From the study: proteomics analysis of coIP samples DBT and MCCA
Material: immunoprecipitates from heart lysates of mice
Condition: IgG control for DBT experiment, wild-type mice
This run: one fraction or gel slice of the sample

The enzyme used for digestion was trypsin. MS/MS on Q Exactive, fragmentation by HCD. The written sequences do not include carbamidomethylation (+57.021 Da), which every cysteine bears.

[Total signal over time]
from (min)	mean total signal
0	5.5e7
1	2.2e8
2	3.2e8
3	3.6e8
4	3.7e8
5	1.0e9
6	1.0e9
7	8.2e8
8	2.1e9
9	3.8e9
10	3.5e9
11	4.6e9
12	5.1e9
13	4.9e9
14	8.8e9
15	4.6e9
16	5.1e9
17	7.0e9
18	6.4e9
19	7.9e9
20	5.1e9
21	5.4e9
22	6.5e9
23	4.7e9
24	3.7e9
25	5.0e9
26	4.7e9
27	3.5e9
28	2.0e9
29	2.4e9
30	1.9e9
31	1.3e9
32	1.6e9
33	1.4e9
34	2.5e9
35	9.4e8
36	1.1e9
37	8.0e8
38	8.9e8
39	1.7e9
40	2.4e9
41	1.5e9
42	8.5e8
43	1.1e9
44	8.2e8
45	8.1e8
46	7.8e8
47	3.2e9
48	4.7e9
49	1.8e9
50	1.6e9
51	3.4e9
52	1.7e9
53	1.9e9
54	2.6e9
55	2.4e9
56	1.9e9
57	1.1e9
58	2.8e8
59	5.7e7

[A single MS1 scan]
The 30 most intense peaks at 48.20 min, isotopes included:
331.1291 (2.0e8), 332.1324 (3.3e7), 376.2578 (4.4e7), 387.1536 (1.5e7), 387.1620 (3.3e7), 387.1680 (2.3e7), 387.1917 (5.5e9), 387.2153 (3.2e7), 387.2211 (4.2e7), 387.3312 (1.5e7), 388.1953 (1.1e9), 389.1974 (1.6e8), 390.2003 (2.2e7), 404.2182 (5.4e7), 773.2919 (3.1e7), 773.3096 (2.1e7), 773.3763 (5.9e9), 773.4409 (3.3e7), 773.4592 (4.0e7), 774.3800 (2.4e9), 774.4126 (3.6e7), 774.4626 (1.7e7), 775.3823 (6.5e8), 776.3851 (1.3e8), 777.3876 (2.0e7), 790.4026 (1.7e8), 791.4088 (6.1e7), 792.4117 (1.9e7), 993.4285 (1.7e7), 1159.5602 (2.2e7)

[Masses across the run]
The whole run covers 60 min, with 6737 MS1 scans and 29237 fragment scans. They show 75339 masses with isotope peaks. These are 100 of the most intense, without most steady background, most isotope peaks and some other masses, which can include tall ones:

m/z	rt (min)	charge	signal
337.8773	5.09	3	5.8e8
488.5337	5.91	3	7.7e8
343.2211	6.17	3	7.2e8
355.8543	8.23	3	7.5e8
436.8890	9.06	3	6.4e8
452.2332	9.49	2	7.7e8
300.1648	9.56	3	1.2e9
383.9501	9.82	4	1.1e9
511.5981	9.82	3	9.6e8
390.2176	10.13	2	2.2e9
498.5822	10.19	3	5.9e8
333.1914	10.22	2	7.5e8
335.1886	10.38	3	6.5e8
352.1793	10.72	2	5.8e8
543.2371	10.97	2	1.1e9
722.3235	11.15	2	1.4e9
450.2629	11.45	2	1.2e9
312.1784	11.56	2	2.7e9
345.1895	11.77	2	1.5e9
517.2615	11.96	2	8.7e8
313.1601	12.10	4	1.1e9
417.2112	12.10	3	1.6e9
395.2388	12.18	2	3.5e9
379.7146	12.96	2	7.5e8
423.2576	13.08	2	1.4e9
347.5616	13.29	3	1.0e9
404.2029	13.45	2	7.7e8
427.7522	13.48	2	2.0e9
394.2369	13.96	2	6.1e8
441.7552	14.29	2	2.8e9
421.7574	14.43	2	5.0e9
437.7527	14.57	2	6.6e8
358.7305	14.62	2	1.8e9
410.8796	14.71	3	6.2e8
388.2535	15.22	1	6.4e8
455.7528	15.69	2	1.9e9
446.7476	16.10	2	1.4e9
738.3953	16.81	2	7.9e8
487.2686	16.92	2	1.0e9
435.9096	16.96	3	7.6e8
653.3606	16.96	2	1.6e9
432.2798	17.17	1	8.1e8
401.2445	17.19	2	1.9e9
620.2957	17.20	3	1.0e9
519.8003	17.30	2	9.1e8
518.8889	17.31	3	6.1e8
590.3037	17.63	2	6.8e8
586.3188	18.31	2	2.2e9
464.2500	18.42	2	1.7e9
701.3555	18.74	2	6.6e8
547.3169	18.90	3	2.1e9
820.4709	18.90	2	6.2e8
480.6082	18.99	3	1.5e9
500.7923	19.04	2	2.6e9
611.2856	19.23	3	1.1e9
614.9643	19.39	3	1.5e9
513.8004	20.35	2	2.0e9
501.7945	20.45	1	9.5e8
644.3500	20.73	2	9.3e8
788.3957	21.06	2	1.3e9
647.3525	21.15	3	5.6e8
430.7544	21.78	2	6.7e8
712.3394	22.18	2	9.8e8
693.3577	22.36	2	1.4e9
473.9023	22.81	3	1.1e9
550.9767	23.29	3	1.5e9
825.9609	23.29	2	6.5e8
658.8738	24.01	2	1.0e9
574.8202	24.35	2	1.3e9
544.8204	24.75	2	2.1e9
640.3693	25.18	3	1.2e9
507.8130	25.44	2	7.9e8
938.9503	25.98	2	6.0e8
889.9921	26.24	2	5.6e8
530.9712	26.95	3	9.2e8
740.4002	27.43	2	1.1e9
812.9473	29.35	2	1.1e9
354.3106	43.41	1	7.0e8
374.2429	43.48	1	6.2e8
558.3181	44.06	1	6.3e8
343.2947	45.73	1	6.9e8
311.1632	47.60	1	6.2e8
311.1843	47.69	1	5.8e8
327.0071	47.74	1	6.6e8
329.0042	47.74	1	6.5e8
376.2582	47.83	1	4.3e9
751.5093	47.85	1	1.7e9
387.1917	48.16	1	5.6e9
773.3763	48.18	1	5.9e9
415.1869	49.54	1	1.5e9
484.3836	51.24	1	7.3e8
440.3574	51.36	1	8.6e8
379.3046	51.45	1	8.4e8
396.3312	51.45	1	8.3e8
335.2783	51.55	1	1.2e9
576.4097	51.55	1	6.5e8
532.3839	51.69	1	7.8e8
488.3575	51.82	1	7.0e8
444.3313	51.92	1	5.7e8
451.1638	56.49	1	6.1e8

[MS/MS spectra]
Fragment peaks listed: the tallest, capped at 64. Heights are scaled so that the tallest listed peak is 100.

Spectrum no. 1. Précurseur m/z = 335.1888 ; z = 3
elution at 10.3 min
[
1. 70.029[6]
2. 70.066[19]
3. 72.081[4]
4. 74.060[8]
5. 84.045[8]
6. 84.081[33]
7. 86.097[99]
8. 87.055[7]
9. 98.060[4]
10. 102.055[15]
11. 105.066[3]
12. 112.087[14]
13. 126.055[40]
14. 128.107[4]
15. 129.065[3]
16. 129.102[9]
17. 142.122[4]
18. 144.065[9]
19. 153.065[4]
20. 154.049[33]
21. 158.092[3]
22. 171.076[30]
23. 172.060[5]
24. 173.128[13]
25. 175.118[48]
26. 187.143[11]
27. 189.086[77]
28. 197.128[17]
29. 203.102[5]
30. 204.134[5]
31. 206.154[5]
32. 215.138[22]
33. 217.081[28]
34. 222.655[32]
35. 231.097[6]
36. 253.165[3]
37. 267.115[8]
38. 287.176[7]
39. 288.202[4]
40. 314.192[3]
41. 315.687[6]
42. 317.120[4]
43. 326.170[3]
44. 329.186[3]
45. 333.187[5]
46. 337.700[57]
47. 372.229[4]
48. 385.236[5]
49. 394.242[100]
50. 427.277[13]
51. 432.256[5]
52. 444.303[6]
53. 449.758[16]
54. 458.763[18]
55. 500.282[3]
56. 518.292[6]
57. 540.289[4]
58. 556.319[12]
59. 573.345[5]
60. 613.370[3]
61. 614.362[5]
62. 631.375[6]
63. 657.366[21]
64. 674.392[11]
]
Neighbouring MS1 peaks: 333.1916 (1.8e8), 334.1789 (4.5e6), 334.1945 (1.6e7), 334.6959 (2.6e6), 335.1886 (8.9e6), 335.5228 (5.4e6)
Annotated peaks:
y1 175.118
y3 444.303
y3(2+) 222.655
y4 573.345
y4(2+) 287.176
y5 674.392
y5(2+) 337.700
y6(2+) 394.242
y7(2+) 458.763
b2 217.081
y1-NH3 158.092
y2-NH3 314.192
y3-NH3 427.277
y4-NH3 556.319
y5-NH3 657.366
y6-H2O(2+) 385.236
y7-H2O(2+) 449.758
a2 189.086
parent-H2O(3+) 329.186
internal-IT-CO 187.143
internal-IT-H2O 197.128
internal-TE-CO 203.102
internal-IT 215.138
internal-TE 231.097
internal-TELR 500.282
immonium T 74.060
immonium E-H2O 84.045
immonium L/I 86.097
immonium E 102.055
immonium R-NH3 112.087
Sequences that fit:
#1 SEITELRR [0.99]
Protein: Keratin, type I cytoskeletal 10 (KRT10, P13645, Homo sapiens) (or a close relative), a common contaminant

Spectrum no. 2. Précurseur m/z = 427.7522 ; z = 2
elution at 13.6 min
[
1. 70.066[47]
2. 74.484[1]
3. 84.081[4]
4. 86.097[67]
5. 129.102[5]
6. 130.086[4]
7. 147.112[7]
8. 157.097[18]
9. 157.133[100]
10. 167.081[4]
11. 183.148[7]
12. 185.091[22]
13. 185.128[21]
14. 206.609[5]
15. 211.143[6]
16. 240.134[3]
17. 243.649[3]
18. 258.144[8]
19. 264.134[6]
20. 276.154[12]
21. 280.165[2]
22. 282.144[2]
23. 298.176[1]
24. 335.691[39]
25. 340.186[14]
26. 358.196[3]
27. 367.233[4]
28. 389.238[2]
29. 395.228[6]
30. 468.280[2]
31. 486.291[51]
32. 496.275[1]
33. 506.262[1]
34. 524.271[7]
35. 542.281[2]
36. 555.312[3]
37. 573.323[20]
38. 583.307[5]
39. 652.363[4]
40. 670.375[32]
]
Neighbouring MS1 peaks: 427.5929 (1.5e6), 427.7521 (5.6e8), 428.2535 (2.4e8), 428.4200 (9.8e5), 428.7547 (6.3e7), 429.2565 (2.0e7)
Annotated peaks:
y1 147.112
y2 276.154
y3 389.238
y4 486.291
y4(2+) 243.649
y5 573.323
y6 670.375
y6(2+) 335.691
b2 185.128
y1-H2O 129.102
y1-NH3 130.086
y2-H2O 258.144
y4-H2O 468.280
y5-H2O 555.312
y6-H2O 652.363
a2 157.133
internal-PS-CO 157.097
internal-PS-H2O 167.081
internal-LP-CO 183.148
internal-PS 185.091
internal-LP 211.143
internal-PSP-H2O 264.134
internal-LPS-H2O 280.165
internal-PSP 282.144
internal-LPS 298.176
internal-PIE 340.186
internal-LPSP 395.228
internal-PSPIE 524.271
immonium P 70.066
immonium K-NH3 84.081
immonium L/I 86.097
Sequences that fit:
#1 ALPSPIEK [0.99]
Protein: Ig-like domain-containing protein (Q9D8L4)

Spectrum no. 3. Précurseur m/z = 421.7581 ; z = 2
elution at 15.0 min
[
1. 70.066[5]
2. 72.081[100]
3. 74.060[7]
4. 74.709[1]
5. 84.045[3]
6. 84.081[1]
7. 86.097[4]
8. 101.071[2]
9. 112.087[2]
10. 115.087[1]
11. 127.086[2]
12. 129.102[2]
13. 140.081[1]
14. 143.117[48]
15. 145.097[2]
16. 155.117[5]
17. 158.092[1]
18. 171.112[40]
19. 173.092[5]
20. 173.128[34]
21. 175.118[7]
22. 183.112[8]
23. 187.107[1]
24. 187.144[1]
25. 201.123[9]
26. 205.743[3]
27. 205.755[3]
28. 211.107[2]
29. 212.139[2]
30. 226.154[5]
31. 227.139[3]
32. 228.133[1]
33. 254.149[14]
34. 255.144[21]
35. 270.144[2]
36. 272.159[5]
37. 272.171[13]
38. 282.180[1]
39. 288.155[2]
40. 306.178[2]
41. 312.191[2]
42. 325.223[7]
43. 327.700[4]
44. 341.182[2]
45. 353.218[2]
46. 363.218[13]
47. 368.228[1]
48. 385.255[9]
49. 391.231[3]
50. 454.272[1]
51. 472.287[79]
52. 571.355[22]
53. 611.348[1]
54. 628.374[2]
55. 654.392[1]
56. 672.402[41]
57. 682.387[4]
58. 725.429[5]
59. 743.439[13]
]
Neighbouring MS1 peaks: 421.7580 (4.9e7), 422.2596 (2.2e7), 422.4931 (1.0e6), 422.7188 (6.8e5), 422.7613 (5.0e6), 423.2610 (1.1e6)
Annotated peaks:
y1 175.118
y2 272.171
y3 385.255
y4 472.287
y6 672.402
y7 743.439
b2 171.112
b3 272.159
y1-NH3 158.092
y2-NH3 255.144
y3-NH3 368.228
y4-H2O 454.272
y4-NH3(2+) 228.133
y6-H2O 654.392
y6-H2O(2+) 327.700
y7-H2O 725.429
y7-H2O(2+) 363.218
b3-H2O 254.149
b4-H2O 353.218
a2 143.117
internal-AT-CO 145.097
internal-AT 173.092
internal-TV-CO 173.128
internal-TV-H2O 183.112
internal-VS 187.107
internal-TV 201.123
internal-TVS-H2O 270.144
internal-TVS 288.155
immonium P 70.066
immonium V 72.081
immonium T 74.060
immonium L/I 86.097
immonium R-NH3 112.087
Sequences that fit:
#1 VATVSLPR [0.99]
Protein: Trypsin (P00761, Sus scrofa), a common contaminant

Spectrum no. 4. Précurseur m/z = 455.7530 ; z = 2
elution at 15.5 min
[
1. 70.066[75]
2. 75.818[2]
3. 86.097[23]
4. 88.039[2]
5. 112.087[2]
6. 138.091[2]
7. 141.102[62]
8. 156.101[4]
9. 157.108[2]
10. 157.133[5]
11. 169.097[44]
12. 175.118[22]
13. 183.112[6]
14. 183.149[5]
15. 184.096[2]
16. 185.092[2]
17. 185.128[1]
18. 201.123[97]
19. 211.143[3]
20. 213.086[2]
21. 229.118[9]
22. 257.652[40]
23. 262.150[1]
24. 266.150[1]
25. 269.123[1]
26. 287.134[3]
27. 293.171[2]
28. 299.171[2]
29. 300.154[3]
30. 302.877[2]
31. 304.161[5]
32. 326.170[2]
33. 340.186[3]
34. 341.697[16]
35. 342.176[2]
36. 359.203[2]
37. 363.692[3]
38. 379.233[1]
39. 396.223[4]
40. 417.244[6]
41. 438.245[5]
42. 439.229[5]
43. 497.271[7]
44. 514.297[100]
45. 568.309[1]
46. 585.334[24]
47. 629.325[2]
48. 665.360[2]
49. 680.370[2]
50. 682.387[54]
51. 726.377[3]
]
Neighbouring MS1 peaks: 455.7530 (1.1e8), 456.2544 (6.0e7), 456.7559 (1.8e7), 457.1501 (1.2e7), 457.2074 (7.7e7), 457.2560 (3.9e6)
Annotated peaks:
y1 175.118
y2 304.161
y3 417.244
y4 514.297
y4(2+) 257.652
y5 585.334
y5(2+) 293.171
y6 682.387
y6(2+) 341.697
b2 229.118
b3 326.170
y1-H2O 157.108
y2-NH3 287.134
y4-NH3 497.271
y5-NH3 568.309
y6-NH3 665.360
a1 88.039
a2 201.123
internal-PA-CO 141.102
internal-PA 169.097
internal-LP-CO 183.149
internal-LP 211.143
internal-PAP 266.150
internal-PIE 340.186
internal-LPAP 379.233
immonium P 70.066
immonium L/I 86.097
immonium R-NH3 112.087
Sequences that fit:
#1 DLPAPIER [0.99]
Protein: Immunoglobulin heavy constant gamma 2A (Ighg2a, P01865) (or a close relative)

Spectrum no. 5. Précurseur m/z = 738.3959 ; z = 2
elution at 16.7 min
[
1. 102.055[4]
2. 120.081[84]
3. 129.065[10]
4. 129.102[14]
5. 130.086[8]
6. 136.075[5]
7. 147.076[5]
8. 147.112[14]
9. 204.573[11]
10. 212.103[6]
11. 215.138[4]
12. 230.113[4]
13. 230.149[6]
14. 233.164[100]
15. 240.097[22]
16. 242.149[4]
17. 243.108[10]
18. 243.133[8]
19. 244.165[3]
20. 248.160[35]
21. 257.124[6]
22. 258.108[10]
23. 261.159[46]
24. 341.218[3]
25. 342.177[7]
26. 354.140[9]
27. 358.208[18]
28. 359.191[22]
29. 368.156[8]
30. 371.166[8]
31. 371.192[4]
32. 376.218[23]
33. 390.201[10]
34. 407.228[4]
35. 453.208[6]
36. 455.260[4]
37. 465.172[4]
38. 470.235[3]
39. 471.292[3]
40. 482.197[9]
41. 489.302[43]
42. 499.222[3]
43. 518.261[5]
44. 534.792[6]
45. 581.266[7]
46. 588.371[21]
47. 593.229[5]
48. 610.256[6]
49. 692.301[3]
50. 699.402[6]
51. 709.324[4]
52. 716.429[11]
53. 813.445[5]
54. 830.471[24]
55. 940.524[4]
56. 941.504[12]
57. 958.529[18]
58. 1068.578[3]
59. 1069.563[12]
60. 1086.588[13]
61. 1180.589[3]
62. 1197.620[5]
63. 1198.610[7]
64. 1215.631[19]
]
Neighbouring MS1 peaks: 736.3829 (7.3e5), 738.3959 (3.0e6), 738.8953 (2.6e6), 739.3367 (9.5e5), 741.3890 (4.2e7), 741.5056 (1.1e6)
Annotated peaks:
y1 147.112
y2 248.160
y3 376.218
y4 489.302
y5 588.371
y6 716.429
y7 830.471
y8 958.529
y9 1086.588
y10 1215.631
b2 261.159
b3 390.201
b4 518.261
y1-H2O 129.102
y1-NH3 130.086
y2-H2O 230.149
y3-H2O 358.208
y3-NH3 359.191
y4-H2O 471.292
y6-NH3 699.402
y7-NH3 813.445
y7-NH3(2+) 407.228
y8-H2O 940.524
y8-NH3 941.504
y9-H2O 1068.578
y9-NH3 1069.563
y9-H2O(2+) 534.792
y10-H2O 1197.620
y10-NH3 1198.610
a2 233.164
internal-QT-H2O 212.103
internal-LE-CO 215.138
internal-QT 230.113
internal-EQ-H2O 240.097
internal-LQ 242.149
internal-QN 243.108
internal-LE 243.133
internal-QQ 257.124
internal-EQ 258.108
internal-QVL 341.218
internal-NQV 342.177
internal-QQN 371.166
internal-LEQ 371.192
internal-NQVL 455.260
internal-QNQV 470.235
internal-QQNQ 499.222
immonium E 102.055
immonium F 120.081
Sequences that fit:
#1 FLEQQNQVLQTK [0.99]
Protein: Keratin, type II cytoskeletal 1 (KRT1, P04264, Homo sapiens) (or a close relative), a common contaminant

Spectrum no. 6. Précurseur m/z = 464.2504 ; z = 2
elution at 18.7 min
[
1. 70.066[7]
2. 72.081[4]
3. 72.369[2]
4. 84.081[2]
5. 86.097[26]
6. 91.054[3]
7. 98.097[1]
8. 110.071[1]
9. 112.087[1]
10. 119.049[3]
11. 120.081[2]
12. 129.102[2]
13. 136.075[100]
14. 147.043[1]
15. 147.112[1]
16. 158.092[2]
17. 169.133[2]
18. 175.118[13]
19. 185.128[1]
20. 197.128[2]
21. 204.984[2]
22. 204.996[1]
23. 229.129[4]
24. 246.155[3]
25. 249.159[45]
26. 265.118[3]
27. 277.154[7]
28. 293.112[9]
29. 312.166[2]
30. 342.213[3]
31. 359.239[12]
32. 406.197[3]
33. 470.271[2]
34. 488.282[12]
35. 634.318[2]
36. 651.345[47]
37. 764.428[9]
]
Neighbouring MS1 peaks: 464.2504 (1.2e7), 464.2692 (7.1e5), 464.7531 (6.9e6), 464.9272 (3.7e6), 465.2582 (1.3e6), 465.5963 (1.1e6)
Annotated peaks:
y1 175.118
y2 246.155
y3 359.239
y4 488.282
y5 651.345
y6 764.428
b2 277.154
y1-NH3 158.092
y2-NH3 229.129
y3-NH3 342.213
y4-H2O 470.271
y5-NH3 634.318
a2 249.159
internal-IA 185.128
internal-YE-CO 265.118
internal-YE 293.112
internal-LYE 406.197
immonium L/I 86.097
immonium R-NH3 112.087
immonium Y 136.075
Sequences that fit:
#1 YLYEIAR [0.99]
Protein: Albumin (ALB, P02769, Bos taurus), a common contaminant

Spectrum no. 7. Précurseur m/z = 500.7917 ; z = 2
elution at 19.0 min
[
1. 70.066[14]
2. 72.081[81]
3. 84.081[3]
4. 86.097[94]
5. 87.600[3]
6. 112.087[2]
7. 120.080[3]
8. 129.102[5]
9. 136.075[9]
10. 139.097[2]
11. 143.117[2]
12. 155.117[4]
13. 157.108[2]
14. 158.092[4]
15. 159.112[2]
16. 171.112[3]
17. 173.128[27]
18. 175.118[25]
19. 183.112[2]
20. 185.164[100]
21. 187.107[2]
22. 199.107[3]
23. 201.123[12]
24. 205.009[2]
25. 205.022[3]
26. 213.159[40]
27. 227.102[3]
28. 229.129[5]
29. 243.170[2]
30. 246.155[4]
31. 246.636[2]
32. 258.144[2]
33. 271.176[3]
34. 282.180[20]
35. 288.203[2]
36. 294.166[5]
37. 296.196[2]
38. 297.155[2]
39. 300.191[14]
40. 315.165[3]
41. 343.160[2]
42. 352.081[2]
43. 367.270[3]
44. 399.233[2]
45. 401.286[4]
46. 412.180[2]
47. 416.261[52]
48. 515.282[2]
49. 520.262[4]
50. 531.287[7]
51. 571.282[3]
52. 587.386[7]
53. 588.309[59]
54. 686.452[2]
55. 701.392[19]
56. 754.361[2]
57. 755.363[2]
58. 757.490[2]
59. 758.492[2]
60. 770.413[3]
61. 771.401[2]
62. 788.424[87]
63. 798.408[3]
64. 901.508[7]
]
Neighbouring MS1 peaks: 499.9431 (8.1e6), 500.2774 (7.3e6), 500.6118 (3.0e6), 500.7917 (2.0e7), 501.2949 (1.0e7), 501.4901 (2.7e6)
Annotated peaks:
y1 175.118
y2 246.155
y4 416.261
y5 531.287
y6 588.309
y7 701.392
y8 788.424
y9 901.508
b2 213.159
b3 300.191
y1-H2O 157.108
y1-NH3 158.092
y2-NH3 229.129
y4-NH3 399.233
y6-NH3 571.282
y8-H2O 770.413
y8-NH3 771.401
b3-H2O 282.180
a2 185.164
internal-IG-CO 143.117
internal-IG 171.112
internal-LS-CO 173.128
internal-LS-H2O 183.112
internal-LS 201.123
internal-SIG 258.144
internal-IGDG 343.160
immonium V 72.081
immonium L/I 86.097
immonium R-NH3 112.087
Sequences that fit:
#1 VLSIGDGIAR [0.99]
Protein: ATP synthase F(1) complex subunit alpha, mitochondrial (Atp5f1a, Q03265)

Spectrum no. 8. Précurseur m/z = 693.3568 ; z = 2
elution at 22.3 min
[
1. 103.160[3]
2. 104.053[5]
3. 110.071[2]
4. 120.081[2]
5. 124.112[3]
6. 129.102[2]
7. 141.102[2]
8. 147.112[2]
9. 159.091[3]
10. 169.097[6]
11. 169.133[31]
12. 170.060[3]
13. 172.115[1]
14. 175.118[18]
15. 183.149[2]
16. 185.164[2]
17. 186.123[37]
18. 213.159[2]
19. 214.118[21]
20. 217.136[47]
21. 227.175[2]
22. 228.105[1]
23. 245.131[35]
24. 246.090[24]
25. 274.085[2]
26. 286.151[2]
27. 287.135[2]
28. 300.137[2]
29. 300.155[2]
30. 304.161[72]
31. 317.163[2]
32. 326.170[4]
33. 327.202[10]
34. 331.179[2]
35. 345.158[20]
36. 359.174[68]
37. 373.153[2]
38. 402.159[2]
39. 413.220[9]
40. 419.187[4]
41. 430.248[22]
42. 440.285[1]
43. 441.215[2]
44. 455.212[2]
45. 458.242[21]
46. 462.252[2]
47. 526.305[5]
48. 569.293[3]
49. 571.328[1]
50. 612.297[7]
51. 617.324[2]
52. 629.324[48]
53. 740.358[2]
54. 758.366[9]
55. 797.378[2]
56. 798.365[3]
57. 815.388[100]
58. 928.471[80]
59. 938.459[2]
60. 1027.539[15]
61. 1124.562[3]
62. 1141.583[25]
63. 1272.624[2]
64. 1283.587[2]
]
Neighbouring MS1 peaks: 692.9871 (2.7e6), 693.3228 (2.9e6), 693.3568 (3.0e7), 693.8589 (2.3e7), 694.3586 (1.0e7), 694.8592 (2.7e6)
Annotated peaks:
y1 175.118
y2 304.161
y3 419.187
y5 629.324
y6 758.366
y7 815.388
y8 928.471
y9 1027.539
y10 1141.583
y11 1272.624
b2 245.131
b3 359.174
b4 458.242
b5 571.328
y2-H2O 286.151
y2-NH3 287.135
y3-NH3 402.159
y5-NH3 612.297
y7-H2O 797.378
y7-NH3 798.365
y10-NH3 1124.562
b4-NH3 441.215
b7-NH3 740.358
a2 217.136
a3 331.179
a4 430.248
internal-VI-CO 185.164
internal-NV-CO 186.123
internal-VI 213.159
internal-NV 214.118
internal-MN 246.090
internal-IGE 300.155
internal-PID 326.170
internal-NVI 327.202
internal-MNV 345.158
internal-EPID 455.212
immonium M 104.053
Sequences that fit:
#1 IMNVIGEPIDER [0.99]
Protein: ATP synthase F(1) complex catalytic subunit beta, mitochondrial (Atp5f1b, P56480)

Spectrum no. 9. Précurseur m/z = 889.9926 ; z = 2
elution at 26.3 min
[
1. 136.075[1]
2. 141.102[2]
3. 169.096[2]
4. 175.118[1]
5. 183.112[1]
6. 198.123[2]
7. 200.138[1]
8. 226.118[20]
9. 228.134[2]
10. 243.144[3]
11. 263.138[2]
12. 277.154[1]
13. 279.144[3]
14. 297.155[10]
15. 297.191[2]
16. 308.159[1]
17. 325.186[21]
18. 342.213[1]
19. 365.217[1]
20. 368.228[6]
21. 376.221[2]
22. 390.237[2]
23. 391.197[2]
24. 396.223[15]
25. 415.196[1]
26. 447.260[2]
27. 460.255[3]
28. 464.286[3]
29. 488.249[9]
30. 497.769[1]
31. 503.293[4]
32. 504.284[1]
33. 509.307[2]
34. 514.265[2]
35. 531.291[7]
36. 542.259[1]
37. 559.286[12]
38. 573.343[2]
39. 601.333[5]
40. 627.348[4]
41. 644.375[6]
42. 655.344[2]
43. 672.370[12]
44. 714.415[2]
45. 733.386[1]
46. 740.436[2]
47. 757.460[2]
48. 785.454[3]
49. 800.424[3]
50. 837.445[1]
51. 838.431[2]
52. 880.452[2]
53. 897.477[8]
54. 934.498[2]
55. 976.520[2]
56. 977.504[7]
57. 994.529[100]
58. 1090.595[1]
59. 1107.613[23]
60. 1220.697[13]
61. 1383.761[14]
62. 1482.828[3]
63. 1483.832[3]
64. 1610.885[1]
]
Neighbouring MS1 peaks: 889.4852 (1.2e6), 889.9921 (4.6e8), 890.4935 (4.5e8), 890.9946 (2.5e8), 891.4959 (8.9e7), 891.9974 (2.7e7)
Annotated peaks:
y1 175.118
y4 503.293
y7 800.424
y8 897.477
y9 994.529
y9(2+) 497.769
y10 1107.613
y11 1220.697
y12 1383.761
y13 1482.828
y14 1610.885
b2 169.096
b3 297.155
b4 396.223
b5 559.286
b6 672.370
b7 785.454
y8-NH3 880.452
y9-H2O 976.520
y9-NH3 977.504
y10-NH3 1090.595
b3-H2O 279.144
b5-NH3 542.259
b6-NH3 655.344
a2 141.102
a4 368.228
a5 531.291
a6 644.375
a7 757.460
internal-PQ-CO 198.123
internal-QV-CO 200.138
internal-PQ 226.118
internal-QV 228.134
internal-VY 263.138
internal-YI 277.154
internal-PQV 325.186
internal-VYI 376.221
internal-YIL 390.237
internal-QVY 391.197
internal-PQVY 488.249
internal-QVYI 504.284
internal-PQVYI 601.333
internal-PQVYIL 714.415
immonium Y 136.075
y13+i 1483.832
Sequences that fit:
#1 APQVYILPPPAEQLSR [0.99]
Protein: Immunoglobulin heavy constant gamma 2B (Ighg2b, P01867)

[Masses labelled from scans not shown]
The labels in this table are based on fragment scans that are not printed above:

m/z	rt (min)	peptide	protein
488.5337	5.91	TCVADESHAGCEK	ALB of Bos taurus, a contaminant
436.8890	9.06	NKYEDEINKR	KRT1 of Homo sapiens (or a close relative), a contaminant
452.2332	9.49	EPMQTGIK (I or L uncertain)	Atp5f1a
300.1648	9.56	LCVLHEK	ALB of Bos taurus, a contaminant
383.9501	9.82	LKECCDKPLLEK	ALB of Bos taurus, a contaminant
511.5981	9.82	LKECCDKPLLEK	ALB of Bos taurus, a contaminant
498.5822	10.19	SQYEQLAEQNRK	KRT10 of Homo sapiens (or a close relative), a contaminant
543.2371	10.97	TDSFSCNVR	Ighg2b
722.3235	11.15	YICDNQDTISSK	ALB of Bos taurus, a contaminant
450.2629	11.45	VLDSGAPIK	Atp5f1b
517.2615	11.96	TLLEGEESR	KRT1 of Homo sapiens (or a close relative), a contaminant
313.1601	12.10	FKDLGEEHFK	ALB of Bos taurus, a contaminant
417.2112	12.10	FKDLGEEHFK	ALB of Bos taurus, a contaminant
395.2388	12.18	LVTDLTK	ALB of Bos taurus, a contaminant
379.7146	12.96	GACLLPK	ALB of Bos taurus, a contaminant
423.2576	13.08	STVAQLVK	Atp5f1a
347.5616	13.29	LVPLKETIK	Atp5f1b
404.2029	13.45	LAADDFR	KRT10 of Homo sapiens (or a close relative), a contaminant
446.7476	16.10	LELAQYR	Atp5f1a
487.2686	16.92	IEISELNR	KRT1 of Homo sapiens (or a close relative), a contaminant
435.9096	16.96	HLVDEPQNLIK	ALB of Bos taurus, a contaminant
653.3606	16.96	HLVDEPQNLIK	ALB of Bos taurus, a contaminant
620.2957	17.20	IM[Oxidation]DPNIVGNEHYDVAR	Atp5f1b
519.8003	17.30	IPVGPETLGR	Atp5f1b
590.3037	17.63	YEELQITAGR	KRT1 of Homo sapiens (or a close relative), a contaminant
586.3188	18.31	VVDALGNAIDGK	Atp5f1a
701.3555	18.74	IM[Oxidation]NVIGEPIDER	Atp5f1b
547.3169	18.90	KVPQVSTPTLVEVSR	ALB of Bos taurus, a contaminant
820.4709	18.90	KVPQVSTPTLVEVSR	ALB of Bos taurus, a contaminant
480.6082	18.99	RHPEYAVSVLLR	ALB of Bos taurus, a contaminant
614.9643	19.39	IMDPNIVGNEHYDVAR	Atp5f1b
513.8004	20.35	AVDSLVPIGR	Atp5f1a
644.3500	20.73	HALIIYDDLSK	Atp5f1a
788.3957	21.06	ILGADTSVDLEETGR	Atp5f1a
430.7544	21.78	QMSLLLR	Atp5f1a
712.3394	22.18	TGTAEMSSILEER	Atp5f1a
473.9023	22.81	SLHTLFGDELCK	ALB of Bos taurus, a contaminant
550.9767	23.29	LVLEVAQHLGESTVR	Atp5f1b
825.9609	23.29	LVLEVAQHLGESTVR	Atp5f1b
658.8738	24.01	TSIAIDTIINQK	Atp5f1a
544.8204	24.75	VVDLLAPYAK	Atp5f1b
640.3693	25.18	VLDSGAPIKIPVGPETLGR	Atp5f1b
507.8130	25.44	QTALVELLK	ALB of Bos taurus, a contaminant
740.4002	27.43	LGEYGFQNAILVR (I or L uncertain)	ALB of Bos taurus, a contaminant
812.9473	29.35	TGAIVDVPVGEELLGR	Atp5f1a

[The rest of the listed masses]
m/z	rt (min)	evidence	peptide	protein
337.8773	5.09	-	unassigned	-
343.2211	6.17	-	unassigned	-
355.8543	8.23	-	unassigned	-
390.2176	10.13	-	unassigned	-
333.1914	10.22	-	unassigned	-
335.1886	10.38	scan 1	SEITELRR	KRT10 of Homo sapiens (or a close relative), a contaminant
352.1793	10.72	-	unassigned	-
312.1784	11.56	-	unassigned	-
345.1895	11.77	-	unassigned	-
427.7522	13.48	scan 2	ALPSPIEK	Ig-like domain-containing protein (Q9D8L4)
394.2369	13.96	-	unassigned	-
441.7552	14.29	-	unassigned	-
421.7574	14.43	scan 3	VATVSLPR	Trypsin (P00761) of Sus scrofa, a contaminant
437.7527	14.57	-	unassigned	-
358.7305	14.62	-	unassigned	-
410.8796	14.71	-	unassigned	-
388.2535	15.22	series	probably an ethoxylated polymer, one of a series 44.026 Da apart in neutral mass	-
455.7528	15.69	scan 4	DLPAPIER	Ighg2a (or a close relative)
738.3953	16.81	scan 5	FLEQQNQVLQTK	KRT1 of Homo sapiens (or a close relative), a contaminant
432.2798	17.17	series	probably an ethoxylated polymer, one of a series 44.026 Da apart in neutral mass	-
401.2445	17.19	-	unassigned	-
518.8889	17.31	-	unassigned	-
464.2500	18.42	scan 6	YLYEIAR	ALB of Bos taurus, a contaminant
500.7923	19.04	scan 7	VLSIGDGIAR	Atp5f1a
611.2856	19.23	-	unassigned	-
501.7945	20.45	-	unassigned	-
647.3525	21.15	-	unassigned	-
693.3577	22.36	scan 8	IMNVIGEPIDER	Atp5f1b
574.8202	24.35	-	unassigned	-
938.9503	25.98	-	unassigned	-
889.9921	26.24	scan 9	APQVYILPPPAEQLSR	Ighg2b
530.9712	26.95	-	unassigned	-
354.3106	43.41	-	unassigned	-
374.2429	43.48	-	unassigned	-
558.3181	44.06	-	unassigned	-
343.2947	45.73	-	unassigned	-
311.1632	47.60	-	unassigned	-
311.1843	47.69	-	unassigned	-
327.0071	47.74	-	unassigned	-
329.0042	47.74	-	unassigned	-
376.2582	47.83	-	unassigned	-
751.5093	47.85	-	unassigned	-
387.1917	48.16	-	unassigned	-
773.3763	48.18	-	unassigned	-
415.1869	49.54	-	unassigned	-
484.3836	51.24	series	probably an ethoxylated polymer, one of a series 44.026 Da apart in neutral mass	-
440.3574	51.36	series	probably an ethoxylated polymer, one of a series 44.026 Da apart in neutral mass	-
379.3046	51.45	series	probably an ethoxylated polymer, one of a series 44.026 Da apart in neutral mass	-
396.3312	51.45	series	probably an ethoxylated polymer, one of a series 44.026 Da apart in neutral mass	-
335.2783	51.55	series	probably an ethoxylated polymer, one of a series 44.026 Da apart in neutral mass	-
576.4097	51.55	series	probably an ethoxylated polymer, one of a series 44.026 Da apart in neutral mass	-
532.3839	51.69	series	probably an ethoxylated polymer, one of a series 44.026 Da apart in neutral mass	-
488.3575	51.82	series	probably an ethoxylated polymer, one of a series 44.026 Da apart in neutral mass	-
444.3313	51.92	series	probably an ethoxylated polymer, one of a series 44.026 Da apart in neutral mass	-
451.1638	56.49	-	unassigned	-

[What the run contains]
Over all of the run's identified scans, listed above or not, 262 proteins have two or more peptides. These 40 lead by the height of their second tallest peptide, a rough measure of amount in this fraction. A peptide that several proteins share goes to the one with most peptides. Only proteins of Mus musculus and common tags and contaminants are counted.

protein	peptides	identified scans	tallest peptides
Albumin (ALB, P02769, Bos taurus), a common contaminant	115	587	3.5e9 2.5e9 2.1e9
ATP synthase F(1) complex subunit alpha, mitochondrial (Atp5f1a, Q03265)	82	369	2.6e9 2.2e9 2.0e9
ATP synthase F(1) complex catalytic subunit beta, mitochondrial (Atp5f1b, P56480)	65	422	2.2e9 2.1e9 2.0e9
Immunoglobulin heavy constant gamma 2A (Ighg2a, P01865) (or a close relative)	32	160	2.1e9 1.9e9 4.3e8
Keratin, type II cytoskeletal 1 (KRT1, P04264, Homo sapiens), a common contaminant	54	219	1.0e9 8.7e8 7.9e8
Keratin, type I cytoskeletal 10 (KRT10, P13645, Homo sapiens), a common contaminant	43	146	7.7e8 6.5e8 5.9e8
Immunoglobulin heavy constant gamma 2B (Ighg2b, P01867)	18	68	1.1e9 5.6e8 2.2e8
Ig-like domain-containing protein (Q9D8L4)	31	93	2.0e9 4.0e8 2.0e8
Keratin, type I cytoskeletal 9 (KRT9, P35527, Homo sapiens), a common contaminant	33	102	1.1e9 3.9e8 3.1e8
Ig gamma-3 chain C region (P03987)	15	45	4.1e8 3.3e8 3.2e8
Igh protein (Igh, I6L985)	25	56	3.2e8 2.2e8 8.8e7
Trifunctional enzyme subunit beta, mitochondrial (Hadhb, Q99JY0)	29	75	2.2e8 2.1e8 1.9e8
Very long-chain specific acyl-CoA dehydrogenase, mitochondrial (Acadvl, P50544)	44	104	2.2e8 2.0e8 1.4e8
Sarcalumenin (Srl, Q7TQ48)	29	82	2.3e8 1.9e8 1.6e8
Keratin, type II cytoskeletal 2 epidermal (KRT2, P35908, Homo sapiens), a common contaminant	41	82	2.6e8 1.8e8 1.8e8
Elongation factor 1-alpha 2 (Eef1a2, P62631)	20	43	2.2e8 1.7e8 1.3e8
Igh protein (Igh, Q6PJA7)	28	41	5.1e8 1.6e8 4.3e7
Heterogeneous nuclear ribonucleoprotein L (Hnrnpl, Q8R081)	26	69	1.3e8 1.3e8 1.1e8
TFG protein (Tfg, Q9Z1A1)	16	27	2.5e8 1.2e8 4.9e7
Heterogeneous nuclear ribonucleoprotein K (Hnrnpk, P61979)	22	49	1.3e8 1.1e8 5.0e7
Keratin, type II cytoskeletal 5 (KRT5, P13647, Homo sapiens), a common contaminant	38	61	1.0e8 1.0e8 1.0e8
Igh protein (Igh, Q6PIP8)	8	17	1.0e8 1.0e8 2.6e7
RNA-binding protein FUS (Fus, P56959)	11	29	8.5e7 8.3e7 7.3e7
Igh protein (Igh, Q505N9)	14	19	1.0e8 8.2e7 4.6e7
ADP/ATP translocase 1 (Slc25a4, P48962)	20	32	1.9e8 8.1e7 6.4e7
Keratin, type I cytoskeletal 16 (KRT16, P08779, Homo sapiens), a common contaminant	28	47	1.1e8 8.0e7 7.1e7
Tubulin beta-4B chain (Tubb4b, P68372)	27	66	1.0e8 7.9e7 6.1e7
Igh protein (Igh, Q58E61)	27	52	8.7e7 7.9e7 7.0e7
Trypsin (P00761, Sus scrofa), a common contaminant	9	37	5.0e9 7.4e7 3.5e7
Keratin, type I cytoskeletal 14 (KRT14, P02533, Homo sapiens), a common contaminant	20	38	7.3e7 6.8e7 4.4e7
Albumin (Alb, P07724)	24	37	7.1e7 6.3e7 2.3e7
Desmin (Des, P31001)	27	41	6.8e7 6.0e7 5.3e7
Tubulin alpha-1A chain (Tuba1a, P68369) (or a close relative)	19	34	1.2e8 5.6e7 4.3e7
Fumarate hydratase, mitochondrial (Fh, P97807)	19	29	8.7e7 5.0e7 4.3e7
Heterogeneous nuclear ribonucleoprotein H (Hnrnph1, O35737)	17	34	1.1e8 4.6e7 3.7e7
Heterogeneous nuclear ribonucleoprotein Q (Syncrip, Q7TMK9)	19	27	6.3e7 4.6e7 3.2e7
Isocitrate dehydrogenase [NADP], mitochondrial (Idh2, P54071)	24	38	6.8e7 4.5e7 4.0e7
Tubulin alpha-4A chain (Tuba4a, P68368)	4	6	6.3e7 4.2e7 6.1e6
Igh protein (Igh, Q4V9Z4)	4	9	7.5e7 4.1e7 1.9e7
EH domain-containing protein 2 (Ehd2, Q8BH64)	27	36	3.8e7 3.8e7 3.4e7